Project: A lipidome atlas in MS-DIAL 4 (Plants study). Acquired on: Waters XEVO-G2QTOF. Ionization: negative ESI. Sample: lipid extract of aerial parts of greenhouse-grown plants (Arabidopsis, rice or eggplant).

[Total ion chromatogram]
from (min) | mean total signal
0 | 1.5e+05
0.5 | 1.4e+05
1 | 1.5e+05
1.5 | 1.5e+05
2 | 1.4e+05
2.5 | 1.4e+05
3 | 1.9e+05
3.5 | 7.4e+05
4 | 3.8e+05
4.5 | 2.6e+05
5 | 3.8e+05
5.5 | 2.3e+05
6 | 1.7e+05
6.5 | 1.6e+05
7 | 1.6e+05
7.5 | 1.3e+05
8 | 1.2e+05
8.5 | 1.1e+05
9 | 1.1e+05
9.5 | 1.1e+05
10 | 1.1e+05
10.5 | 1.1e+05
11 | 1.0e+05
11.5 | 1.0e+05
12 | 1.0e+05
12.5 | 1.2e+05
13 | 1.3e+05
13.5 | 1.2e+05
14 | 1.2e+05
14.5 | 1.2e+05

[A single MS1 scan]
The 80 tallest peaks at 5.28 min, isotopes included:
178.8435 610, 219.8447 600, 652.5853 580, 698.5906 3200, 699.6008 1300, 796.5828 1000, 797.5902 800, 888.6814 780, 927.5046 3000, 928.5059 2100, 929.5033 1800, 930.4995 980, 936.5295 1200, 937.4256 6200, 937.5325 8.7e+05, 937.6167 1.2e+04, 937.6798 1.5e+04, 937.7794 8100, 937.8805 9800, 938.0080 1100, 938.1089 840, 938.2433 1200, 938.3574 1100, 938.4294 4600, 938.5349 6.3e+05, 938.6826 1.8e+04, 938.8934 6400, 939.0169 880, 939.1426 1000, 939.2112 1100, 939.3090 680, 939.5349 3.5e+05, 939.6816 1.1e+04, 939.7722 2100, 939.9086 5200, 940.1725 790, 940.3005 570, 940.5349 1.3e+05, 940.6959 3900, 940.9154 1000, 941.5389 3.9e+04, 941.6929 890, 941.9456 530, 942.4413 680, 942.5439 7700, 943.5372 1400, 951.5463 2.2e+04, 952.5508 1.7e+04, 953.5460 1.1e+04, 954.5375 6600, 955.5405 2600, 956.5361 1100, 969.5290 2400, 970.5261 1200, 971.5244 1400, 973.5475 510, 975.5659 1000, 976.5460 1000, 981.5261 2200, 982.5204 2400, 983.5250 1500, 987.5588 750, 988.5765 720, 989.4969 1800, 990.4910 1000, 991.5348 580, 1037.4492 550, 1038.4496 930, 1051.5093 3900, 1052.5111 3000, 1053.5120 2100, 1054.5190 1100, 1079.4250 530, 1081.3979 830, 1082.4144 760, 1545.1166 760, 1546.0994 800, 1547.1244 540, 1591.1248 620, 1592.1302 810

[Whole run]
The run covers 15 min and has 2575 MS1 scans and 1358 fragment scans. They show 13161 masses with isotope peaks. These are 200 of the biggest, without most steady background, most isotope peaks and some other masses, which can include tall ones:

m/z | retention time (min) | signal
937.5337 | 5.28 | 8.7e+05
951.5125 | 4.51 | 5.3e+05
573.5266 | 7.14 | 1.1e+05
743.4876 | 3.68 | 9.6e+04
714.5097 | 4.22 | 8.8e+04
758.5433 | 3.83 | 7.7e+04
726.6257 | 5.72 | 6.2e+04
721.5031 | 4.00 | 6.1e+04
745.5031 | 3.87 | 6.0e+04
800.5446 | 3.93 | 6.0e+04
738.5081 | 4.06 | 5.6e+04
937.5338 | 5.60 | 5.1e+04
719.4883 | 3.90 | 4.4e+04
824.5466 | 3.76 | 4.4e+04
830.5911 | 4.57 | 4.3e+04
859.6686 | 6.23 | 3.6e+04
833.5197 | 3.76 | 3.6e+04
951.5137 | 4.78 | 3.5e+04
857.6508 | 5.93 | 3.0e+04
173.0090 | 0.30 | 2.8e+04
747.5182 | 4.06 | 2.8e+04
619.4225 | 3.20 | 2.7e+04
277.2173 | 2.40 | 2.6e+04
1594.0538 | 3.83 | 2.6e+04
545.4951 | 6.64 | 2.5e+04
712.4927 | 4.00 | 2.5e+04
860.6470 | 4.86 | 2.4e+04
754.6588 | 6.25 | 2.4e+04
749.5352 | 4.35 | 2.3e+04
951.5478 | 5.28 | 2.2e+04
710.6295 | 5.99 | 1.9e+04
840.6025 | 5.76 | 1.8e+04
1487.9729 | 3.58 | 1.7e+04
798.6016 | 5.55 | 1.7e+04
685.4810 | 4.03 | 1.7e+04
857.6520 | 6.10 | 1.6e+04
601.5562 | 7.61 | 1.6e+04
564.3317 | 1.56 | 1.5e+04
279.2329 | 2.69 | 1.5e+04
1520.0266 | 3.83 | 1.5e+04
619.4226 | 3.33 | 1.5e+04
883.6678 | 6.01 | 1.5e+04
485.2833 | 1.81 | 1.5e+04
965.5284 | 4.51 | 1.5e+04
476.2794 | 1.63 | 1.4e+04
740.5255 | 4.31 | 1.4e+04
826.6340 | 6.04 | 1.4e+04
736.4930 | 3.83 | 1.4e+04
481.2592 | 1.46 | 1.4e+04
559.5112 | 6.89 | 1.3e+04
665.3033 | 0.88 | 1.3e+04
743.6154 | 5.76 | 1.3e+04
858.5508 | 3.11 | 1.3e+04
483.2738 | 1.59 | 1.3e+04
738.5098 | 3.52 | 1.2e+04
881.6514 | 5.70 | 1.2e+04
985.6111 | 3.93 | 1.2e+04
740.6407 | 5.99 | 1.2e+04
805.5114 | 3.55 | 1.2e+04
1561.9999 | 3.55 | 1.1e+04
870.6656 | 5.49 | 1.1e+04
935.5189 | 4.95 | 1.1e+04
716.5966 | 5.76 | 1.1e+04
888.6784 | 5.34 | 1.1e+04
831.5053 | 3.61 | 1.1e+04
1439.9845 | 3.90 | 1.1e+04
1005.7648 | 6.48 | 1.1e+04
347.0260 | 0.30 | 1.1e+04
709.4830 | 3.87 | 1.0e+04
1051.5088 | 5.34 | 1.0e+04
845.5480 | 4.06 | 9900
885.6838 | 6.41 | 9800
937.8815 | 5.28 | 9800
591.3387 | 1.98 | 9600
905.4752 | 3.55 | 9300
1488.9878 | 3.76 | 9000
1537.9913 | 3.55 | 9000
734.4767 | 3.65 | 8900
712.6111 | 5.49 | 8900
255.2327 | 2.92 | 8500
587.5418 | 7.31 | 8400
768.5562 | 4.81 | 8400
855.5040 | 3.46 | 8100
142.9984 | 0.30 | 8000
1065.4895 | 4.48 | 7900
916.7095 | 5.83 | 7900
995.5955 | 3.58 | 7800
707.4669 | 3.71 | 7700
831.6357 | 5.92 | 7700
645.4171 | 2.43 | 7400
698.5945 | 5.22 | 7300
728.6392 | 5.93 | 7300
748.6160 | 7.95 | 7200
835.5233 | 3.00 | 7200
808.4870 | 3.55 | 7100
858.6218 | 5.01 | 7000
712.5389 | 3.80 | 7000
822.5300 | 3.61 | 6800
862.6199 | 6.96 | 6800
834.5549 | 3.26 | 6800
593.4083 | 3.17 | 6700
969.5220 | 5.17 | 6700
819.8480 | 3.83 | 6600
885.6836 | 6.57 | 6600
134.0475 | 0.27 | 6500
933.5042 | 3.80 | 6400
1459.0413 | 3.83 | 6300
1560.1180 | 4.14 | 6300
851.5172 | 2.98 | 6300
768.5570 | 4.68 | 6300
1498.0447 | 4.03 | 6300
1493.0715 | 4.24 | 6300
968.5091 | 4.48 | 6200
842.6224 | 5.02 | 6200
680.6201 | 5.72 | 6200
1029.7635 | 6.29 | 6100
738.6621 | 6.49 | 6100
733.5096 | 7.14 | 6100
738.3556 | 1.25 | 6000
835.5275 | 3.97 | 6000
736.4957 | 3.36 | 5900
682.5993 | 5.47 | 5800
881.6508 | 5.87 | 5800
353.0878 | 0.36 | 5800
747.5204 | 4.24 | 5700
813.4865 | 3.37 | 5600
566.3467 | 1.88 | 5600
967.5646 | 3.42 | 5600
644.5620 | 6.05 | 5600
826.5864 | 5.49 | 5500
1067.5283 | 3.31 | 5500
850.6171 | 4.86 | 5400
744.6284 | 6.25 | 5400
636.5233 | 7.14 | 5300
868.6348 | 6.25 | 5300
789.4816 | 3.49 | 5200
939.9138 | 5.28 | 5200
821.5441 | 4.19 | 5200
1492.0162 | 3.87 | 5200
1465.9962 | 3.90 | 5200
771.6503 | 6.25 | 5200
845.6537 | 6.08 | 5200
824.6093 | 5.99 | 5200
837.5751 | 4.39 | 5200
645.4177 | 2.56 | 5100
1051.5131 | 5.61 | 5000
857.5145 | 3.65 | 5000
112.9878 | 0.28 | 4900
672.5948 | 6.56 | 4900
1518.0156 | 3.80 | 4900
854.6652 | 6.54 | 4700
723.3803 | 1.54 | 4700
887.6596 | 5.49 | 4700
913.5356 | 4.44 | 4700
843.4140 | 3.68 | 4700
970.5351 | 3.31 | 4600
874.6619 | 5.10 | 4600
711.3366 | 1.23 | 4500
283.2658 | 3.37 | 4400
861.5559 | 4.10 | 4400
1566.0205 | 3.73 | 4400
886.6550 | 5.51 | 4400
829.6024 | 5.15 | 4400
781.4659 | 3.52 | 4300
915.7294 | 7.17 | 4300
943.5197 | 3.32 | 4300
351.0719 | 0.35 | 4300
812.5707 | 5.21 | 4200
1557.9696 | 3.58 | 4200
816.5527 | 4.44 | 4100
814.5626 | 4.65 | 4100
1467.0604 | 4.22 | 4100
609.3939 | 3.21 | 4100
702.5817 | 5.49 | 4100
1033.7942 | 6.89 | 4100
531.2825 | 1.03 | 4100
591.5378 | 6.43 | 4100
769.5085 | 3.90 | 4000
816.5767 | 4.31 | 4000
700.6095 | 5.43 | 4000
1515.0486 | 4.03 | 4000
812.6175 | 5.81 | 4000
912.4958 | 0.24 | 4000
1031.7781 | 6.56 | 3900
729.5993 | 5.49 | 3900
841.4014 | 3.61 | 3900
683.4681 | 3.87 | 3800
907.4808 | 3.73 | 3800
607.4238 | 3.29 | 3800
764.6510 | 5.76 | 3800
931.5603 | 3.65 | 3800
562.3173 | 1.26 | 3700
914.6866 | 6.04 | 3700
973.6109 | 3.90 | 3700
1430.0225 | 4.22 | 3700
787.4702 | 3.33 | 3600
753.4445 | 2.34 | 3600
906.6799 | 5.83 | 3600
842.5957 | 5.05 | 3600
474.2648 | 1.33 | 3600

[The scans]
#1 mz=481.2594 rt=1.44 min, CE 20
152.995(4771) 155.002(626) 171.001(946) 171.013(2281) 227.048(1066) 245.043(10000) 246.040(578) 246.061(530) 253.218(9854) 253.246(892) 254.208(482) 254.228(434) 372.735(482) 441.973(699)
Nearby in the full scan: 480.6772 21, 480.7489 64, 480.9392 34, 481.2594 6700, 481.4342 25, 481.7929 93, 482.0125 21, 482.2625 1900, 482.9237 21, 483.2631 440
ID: LPG 16:1, C22H43O9P, [M-H]-; lysophosphatidylglycerol by its class-specific fragments. Double-bond position and branching are not determined.
Assigned peaks: 253.218 C16H29O2-; 245.043 C6H14O8P-; 227.048 C10H12O4P-; 152.995 C3H6O5P-

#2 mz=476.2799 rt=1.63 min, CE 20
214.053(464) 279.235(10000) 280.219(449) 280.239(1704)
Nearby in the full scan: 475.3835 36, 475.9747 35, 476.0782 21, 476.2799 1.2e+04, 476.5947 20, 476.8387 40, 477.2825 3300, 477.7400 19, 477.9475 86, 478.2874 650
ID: Lipid LPE 18:2 (C23H44NO7P, [M-H]-), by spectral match.
Assigned peaks: 279.235 C18H31O2-

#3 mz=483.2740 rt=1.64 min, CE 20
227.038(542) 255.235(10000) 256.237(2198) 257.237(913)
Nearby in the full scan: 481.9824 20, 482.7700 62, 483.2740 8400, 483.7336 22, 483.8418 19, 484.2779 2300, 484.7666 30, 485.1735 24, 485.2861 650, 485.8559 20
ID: C22H45O9P, seen as [M-H]-: LPG 16:0. Compound class: lysophosphatidylglycerol.
Assigned peaks: 255.235 C16H31O2-

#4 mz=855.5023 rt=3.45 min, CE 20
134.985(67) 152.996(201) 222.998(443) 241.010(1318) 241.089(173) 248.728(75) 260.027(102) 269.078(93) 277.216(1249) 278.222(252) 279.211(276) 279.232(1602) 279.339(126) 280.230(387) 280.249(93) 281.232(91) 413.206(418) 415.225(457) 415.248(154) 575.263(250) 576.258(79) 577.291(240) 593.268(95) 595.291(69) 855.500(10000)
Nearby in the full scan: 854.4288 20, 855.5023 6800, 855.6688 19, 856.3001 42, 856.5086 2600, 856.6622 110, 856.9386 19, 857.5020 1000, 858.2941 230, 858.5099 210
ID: phosphatidylinositol; PI 18:2_18:3; C45H77O13P; [M-H]-.
Assigned peaks: 855.500 precursor; 595.291 C27H48O12P-; 577.291 C31H46O8P-; 575.263 C27H44O11P-; 415.225 C21H36O6P-; 279.232 C18H31O2-; 279.211 C21H27-; 277.216 C18H29O2-; 269.078 C9H18O7P-; 152.996 C3H6O5P-; 134.985 C3H4O4P-

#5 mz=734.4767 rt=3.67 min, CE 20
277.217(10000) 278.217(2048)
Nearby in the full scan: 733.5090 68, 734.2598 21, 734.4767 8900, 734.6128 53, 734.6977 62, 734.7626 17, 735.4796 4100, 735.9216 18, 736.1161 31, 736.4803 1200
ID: Lipid: PE 18:3_18:3 (C41H70NO8P, [M-H]-).
Assigned peaks: 277.217 C18H29O2-

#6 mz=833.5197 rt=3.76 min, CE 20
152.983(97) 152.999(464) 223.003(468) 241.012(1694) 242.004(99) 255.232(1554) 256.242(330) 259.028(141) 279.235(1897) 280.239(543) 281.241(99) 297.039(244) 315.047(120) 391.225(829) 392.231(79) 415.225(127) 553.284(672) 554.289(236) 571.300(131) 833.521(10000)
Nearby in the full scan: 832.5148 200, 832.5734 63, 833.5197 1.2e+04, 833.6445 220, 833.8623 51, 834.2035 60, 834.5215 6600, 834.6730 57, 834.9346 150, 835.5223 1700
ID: Lipid: PI 16:0_18:2 (C43H79O13P, [M-H]-).
Assigned peaks: 833.521 precursor; 415.225 C21H36O6P-; 279.235 C18H31O2-; 255.232 C16H31O2-; 241.012 C6H10O8P-

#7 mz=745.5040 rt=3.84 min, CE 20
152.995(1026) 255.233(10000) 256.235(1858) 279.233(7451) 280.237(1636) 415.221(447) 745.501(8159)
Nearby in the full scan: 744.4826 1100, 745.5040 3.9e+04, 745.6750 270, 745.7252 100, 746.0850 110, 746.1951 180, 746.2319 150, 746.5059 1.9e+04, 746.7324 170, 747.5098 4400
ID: PG 16:0_18:2, C40H75O10P, [M-H]-; phosphatidylglycerol (or its isomer BMP) by its class-specific fragments. Chain lengths come from the fragments; sn-positions and double-bond positions are open.
Assigned peaks: 745.501 precursor; 279.233 C18H31O2-; 255.233 C16H31O2-; 152.995 C3H6O5P-

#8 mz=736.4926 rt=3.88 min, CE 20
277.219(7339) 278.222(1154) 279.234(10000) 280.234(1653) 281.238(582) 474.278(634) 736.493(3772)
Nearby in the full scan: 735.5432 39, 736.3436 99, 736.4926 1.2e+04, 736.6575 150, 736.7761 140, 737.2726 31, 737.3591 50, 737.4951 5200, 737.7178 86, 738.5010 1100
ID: Level 3: PE 18:2_18:3 | C41H72NO8P | [M-H]-.
Assigned peaks: 736.493 precursor; 474.278 C27H41NO4P-; 279.234 C18H31O2-

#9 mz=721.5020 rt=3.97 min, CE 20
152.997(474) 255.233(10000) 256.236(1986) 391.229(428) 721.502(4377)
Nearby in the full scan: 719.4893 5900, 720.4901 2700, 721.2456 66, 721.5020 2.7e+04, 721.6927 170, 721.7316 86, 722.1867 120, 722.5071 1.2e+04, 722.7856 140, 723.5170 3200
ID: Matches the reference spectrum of PG 16:0_16:0: C38H75O10P, ion [M-H]-. Belongs to phosphatidylglycerol (or its isomer BMP).
Assigned peaks: 721.502 precursor; 391.229 C26H31O3-; 255.233 C16H31O2-

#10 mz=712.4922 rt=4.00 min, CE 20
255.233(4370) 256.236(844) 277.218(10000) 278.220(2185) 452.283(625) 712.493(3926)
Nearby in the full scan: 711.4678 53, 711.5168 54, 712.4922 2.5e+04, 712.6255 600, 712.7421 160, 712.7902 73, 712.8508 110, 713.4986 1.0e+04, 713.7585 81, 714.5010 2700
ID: Level 3: PE 16:0_18:3 | C39H72NO8P | [M-H]-.
Assigned peaks: 712.493 precursor; 277.218 C18H29O2-; 255.233 C16H31O2-

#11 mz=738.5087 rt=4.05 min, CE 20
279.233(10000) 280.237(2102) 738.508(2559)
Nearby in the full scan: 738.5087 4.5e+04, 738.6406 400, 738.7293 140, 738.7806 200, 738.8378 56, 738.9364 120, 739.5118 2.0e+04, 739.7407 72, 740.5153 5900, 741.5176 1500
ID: [M-H]- of PE 18:2_18:2, C41H74NO8P (rule-based lipid annotation).
Assigned peaks: 738.508 precursor; 279.233 C18H31O2-

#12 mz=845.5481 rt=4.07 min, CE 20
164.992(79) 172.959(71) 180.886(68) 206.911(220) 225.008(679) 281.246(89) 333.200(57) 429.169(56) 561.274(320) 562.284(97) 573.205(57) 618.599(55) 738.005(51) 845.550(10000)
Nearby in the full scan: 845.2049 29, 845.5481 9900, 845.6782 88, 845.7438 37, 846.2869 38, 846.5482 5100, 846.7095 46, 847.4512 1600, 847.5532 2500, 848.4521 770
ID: Lipid: SQDG 36:2 (C45H82O12S, [M-H]-).
Assigned peaks: 845.550 precursor; 562.284 C27H46O10S-•; 561.274 C27H45O10S-; 225.008 C6H9O7S-

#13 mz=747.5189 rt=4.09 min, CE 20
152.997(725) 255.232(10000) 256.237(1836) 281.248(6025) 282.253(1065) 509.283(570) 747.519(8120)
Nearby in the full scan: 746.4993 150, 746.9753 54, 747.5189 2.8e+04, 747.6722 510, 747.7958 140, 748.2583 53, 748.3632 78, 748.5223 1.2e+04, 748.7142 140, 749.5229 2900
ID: Lipid: PG 16:0_18:1 (C40H77O10P, [M-H]-). Chain lengths come from the fragments; sn-positions and double-bond positions are open.
Assigned peaks: 747.519 precursor; 281.248 C18H33O2-; 255.232 C16H31O2-; 152.997 C3H6O5P-

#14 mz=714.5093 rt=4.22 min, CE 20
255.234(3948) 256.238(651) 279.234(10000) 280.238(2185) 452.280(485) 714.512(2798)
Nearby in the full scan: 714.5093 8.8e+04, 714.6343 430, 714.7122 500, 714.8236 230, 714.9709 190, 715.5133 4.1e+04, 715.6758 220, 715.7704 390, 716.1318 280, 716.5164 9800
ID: Level 3: PE 16:0_18:2 | C39H74NO8P | [M-H]-.
Assigned peaks: 714.512 precursor; 452.280 C21H43NO7P-; 279.234 C18H31O2-; 255.234 C16H31O2-

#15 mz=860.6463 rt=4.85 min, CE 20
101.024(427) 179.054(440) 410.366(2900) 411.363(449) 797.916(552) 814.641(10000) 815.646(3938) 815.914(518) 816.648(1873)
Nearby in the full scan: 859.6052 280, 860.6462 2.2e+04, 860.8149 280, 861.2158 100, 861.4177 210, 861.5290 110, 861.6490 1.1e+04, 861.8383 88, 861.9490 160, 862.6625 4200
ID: Lipid HexCer 40:1;O4 (C46H89NO10, [M+HCOO]-), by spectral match.
Assigned peaks: 814.641 C46H88NO10- loss of CH2O2; 411.363 C29H47O-; 410.366 C25H48NO3-; 101.024 C4H5O3-

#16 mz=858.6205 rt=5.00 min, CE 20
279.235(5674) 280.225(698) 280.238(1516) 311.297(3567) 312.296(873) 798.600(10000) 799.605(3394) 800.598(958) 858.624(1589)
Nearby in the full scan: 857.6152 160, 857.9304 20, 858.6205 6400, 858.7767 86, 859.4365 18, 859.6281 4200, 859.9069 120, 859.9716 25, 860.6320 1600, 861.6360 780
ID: The fragments point to phosphatidylcholine: PC 18:2_20:0, C46H88NO8P, [M+HCOO]-.
Assigned peaks: 858.624 precursor; 798.600 C45H85NO8P- loss of C2H4O2; 311.297 C20H39O2-

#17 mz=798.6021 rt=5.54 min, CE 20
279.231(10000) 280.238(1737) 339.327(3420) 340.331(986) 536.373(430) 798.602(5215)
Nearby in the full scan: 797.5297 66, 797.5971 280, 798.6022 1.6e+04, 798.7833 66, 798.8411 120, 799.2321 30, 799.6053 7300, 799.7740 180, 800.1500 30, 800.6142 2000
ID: C45H86NO8P, seen as [M-H]-: PE 18:2_22:0. Double-bond positions are not determined.
Assigned peaks: 798.602 precursor; 536.373 C27H55NO7P-; 339.327 C22H43O2-

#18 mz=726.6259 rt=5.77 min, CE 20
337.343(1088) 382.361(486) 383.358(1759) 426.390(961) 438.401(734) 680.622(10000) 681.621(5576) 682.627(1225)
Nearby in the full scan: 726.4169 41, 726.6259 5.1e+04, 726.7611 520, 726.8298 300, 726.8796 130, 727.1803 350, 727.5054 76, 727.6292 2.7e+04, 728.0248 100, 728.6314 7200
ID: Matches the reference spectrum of Cer 42:1;O4: C42H83NO5, ion [M+HCOO]-. (ceramide).
Assigned peaks: 680.622 C42H82NO5- loss of CH2O2

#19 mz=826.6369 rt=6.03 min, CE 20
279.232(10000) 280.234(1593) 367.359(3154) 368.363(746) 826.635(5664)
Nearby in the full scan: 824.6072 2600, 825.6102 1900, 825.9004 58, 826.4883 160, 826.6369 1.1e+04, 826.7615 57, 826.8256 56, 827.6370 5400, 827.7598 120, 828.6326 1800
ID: phosphatidylethanolamine; PE 18:2_24:0; C47H90NO8P; [M-H]-.
Assigned peaks: 826.635 precursor; 367.359 C24H47O2-; 279.232 C18H31O2-

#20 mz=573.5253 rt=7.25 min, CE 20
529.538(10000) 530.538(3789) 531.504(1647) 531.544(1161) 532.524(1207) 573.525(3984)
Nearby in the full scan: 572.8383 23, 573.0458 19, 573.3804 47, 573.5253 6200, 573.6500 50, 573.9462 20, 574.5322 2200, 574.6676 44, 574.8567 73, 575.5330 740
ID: Likely formula C38H70O3 ([M-H]-, ion C38H69O3-). Estimated probability 0.95.
Assigned peaks: 573.525 precursor; 529.538 C37H69O- loss of CO2
Structure candidates for C38H70O3 [M-H]-, most likely first: CCCCCCCCCCCCCCCCCCCCCCCCCCCCCCCCCc1cc(O)cc(=O)o1 (in silico): 14%; none of these: 86%

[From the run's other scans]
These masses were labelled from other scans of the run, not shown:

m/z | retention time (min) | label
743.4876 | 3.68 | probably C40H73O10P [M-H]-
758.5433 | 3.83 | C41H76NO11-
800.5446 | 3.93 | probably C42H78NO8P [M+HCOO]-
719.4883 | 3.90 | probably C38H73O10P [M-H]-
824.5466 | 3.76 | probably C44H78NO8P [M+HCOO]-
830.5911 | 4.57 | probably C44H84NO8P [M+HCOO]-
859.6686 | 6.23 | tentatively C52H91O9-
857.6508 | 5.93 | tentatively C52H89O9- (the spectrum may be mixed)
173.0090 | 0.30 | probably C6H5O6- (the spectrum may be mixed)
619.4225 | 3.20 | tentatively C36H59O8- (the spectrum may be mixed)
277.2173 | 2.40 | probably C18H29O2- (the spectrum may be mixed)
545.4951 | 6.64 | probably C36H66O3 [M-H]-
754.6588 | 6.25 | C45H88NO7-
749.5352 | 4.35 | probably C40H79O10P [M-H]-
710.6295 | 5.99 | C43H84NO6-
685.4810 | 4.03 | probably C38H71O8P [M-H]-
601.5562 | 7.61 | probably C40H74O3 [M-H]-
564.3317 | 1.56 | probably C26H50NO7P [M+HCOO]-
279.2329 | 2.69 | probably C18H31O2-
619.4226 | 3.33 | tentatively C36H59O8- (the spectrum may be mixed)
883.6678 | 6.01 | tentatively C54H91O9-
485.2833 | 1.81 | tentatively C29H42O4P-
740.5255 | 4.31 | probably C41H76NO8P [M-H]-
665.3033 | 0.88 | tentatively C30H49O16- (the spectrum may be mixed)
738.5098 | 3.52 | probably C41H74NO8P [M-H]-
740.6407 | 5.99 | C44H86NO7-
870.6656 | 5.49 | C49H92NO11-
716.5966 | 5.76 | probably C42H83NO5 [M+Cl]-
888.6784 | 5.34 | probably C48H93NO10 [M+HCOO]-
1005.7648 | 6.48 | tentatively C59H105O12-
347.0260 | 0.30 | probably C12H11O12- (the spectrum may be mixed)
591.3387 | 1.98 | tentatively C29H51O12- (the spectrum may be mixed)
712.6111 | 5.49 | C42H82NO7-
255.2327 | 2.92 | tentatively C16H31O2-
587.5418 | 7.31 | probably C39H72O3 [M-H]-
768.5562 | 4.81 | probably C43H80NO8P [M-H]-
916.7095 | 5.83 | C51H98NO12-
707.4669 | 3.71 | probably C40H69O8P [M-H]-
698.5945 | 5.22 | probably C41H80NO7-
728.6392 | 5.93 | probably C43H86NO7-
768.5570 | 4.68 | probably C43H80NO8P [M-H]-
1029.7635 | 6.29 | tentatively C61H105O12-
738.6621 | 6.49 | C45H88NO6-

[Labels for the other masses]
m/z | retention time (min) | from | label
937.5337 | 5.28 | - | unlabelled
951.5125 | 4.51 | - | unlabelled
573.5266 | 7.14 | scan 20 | probably C38H70O3 [M-H]-
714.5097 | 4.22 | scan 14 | PE 16:0_18:2, C39H74NO8P [M-H]-
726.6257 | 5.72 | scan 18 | putatively Cer 42:1;O4, C42H83NO5 [M+HCOO]-
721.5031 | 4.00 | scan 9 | putatively PG 16:0_16:0 or its isomer BMP, C38H75O10P [M-H]-
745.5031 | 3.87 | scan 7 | PG 16:0_18:2 or its isomer BMP, C40H75O10P [M-H]-
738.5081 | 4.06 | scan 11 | PE 18:2_18:2, C41H74NO8P [M-H]-
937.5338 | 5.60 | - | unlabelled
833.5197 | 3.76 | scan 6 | PI 16:0_18:2, C43H79O13P [M-H]-
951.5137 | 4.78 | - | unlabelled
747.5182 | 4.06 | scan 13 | PG 16:0_18:1 or its isomer BMP, C40H77O10P [M-H]-
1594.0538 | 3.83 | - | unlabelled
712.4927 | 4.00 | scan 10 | PE 16:0_18:3, C39H72NO8P [M-H]-
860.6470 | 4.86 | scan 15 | putatively HexCer 40:1;O4, C46H89NO10 [M+HCOO]-
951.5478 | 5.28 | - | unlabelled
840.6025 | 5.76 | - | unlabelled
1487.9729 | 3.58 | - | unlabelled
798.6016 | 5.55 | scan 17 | putatively PE 18:2_22:0, C45H86NO8P [M-H]-
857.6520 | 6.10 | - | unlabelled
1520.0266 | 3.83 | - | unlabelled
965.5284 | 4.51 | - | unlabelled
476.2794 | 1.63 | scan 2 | putatively LPE 18:2, C23H44NO7P [M-H]-
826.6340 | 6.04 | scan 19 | PE 18:2_24:0, C47H90NO8P [M-H]-
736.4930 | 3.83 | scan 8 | PE 18:2_18:3, C41H72NO8P [M-H]-
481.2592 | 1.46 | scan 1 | LPG 16:1, C22H43O9P [M-H]-
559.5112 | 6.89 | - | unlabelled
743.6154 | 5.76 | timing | probably [M+NO3]- of the molecule that gives 716.5966 (C42H83NO5)
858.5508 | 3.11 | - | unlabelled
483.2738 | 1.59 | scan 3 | putatively LPG 16:0, C22H45O9P [M-H]-
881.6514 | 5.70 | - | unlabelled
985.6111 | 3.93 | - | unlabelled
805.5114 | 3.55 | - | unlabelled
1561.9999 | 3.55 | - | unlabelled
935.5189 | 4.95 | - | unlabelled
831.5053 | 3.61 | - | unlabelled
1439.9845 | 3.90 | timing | probably [2M-H]- of the molecule that gives 719.4883 (C38H73O10P)
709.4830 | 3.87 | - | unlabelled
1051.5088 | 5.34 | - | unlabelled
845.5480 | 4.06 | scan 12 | SQDG 36:2, C45H82O12S [M-H]-
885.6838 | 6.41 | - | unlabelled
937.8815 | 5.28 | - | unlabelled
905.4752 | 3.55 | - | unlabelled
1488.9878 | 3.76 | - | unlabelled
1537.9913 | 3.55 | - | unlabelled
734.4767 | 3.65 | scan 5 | PE 18:3_18:3, C41H70NO8P [M-H]-
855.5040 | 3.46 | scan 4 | PI 18:2_18:3, C45H77O13P [M-H]-
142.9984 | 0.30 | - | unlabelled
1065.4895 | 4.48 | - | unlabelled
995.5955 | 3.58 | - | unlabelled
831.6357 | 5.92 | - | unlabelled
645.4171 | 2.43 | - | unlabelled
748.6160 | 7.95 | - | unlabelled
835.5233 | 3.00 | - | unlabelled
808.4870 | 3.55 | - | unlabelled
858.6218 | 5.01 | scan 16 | PC 18:2_20:0, C46H88NO8P [M+HCOO]-
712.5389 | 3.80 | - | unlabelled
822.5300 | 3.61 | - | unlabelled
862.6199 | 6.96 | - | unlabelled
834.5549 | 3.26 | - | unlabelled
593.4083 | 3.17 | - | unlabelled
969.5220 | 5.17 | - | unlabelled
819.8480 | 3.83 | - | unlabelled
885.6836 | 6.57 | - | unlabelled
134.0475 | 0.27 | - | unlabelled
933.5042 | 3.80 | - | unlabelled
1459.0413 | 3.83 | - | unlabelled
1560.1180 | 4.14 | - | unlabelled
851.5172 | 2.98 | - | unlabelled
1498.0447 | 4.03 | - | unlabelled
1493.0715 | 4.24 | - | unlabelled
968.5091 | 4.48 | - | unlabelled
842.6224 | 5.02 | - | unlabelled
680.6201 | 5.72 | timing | probably [M-H]- of the molecule that gives 726.6257 (putatively Cer 42:1;O4)
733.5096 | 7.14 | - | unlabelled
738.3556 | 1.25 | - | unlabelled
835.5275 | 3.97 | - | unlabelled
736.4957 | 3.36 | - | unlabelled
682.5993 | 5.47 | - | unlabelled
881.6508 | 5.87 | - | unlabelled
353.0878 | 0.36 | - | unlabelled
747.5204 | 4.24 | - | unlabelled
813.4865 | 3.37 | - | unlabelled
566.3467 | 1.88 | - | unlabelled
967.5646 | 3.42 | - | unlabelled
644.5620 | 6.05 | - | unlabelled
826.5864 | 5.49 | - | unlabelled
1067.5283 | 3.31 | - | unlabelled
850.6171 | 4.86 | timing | probably [M+Cl]- of the molecule that gives 860.6470 (putatively HexCer 40:1;O4)
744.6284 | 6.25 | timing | probably [M+Cl]- of the molecule that gives 754.6588 (C44H87NO5)
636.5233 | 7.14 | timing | probably [M+NO3]- of the molecule that gives 573.5266 (C38H70O3)
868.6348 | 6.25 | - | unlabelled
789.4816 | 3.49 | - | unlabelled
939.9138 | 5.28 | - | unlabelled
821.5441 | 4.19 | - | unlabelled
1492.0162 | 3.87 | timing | probably [2M-H]- of the molecule that gives 745.5031 (PG 16:0_18:2 or its isomer BMP)
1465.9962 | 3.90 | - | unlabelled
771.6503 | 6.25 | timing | probably [M+NO3]- of the molecule that gives 754.6588 (C44H87NO5)
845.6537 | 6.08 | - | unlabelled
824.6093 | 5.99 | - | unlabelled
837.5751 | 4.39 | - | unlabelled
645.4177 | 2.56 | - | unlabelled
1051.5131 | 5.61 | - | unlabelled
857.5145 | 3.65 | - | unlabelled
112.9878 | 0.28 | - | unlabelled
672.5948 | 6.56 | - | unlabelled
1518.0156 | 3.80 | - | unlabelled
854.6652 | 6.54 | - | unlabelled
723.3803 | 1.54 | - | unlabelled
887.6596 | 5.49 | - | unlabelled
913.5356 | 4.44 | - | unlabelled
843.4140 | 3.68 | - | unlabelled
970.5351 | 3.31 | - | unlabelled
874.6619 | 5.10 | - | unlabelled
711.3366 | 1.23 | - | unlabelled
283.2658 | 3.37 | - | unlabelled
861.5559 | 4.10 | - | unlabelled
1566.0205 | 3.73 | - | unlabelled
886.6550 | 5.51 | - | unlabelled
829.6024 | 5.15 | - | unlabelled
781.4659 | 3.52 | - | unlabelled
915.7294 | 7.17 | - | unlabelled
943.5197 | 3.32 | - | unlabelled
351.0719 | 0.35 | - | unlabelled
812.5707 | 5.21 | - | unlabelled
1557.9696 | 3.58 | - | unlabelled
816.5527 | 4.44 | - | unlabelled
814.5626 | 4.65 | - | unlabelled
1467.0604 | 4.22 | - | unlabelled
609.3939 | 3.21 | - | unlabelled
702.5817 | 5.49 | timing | probably [M+Cl]- of the molecule that gives 712.6111 (C41H81NO5)
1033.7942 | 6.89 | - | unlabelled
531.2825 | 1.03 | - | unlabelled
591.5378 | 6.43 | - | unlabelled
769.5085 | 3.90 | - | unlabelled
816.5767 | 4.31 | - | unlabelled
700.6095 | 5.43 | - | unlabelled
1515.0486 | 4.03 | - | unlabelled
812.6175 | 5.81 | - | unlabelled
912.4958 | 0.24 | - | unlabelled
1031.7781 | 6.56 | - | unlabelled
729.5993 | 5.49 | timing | probably [M+NO3]- of the molecule that gives 712.6111 (C41H81NO5)
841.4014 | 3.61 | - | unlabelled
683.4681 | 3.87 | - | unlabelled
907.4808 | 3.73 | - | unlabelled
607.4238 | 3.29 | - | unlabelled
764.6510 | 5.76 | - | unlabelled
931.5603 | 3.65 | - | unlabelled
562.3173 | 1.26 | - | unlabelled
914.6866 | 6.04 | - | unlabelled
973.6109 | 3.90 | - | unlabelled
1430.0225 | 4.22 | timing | probably [2M-H]- of the molecule that gives 714.5097 (PE 16:0_18:2)
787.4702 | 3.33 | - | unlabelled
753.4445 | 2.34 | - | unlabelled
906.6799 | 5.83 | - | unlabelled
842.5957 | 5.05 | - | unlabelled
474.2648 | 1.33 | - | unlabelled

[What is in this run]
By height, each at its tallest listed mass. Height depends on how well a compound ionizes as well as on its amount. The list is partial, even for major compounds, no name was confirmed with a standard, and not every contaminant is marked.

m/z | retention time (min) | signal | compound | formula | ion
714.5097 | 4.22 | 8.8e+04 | PE 16:0_18:2 | C39H74NO8P | [M-H]-
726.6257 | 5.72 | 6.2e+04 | putatively Cer 42:1;O4 | C42H83NO5 | [M+HCOO]-
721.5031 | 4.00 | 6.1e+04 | putatively PG 16:0_16:0 or its isomer BMP | C38H75O10P | [M-H]-
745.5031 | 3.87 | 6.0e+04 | PG 16:0_18:2 or its isomer BMP | C40H75O10P | [M-H]-
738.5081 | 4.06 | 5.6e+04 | PE 18:2_18:2 | C41H74NO8P | [M-H]-
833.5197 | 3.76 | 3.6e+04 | PI 16:0_18:2 | C43H79O13P | [M-H]-
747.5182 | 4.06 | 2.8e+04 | PG 16:0_18:1 or its isomer BMP | C40H77O10P | [M-H]-
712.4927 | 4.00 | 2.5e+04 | PE 16:0_18:3 | C39H72NO8P | [M-H]-
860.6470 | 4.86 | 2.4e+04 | putatively HexCer 40:1;O4 | C46H89NO10 | [M+HCOO]-
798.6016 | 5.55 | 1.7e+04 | putatively PE 18:2_22:0 | C45H86NO8P | [M-H]-
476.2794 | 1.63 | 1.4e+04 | putatively LPE 18:2 | C23H44NO7P | [M-H]-
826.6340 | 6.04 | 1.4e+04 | PE 18:2_24:0 | C47H90NO8P | [M-H]-
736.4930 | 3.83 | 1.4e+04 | PE 18:2_18:3 | C41H72NO8P | [M-H]-
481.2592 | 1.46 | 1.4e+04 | LPG 16:1 | C22H43O9P | [M-H]-
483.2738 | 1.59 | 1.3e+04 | putatively LPG 16:0 | C22H45O9P | [M-H]-
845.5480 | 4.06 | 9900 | SQDG 36:2 | C45H82O12S | [M-H]-
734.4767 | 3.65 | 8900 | PE 18:3_18:3 | C41H70NO8P | [M-H]-
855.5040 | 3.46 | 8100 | PI 18:2_18:3 | C45H77O13P | [M-H]-
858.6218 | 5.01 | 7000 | PC 18:2_20:0 | C46H88NO8P | [M+HCOO]-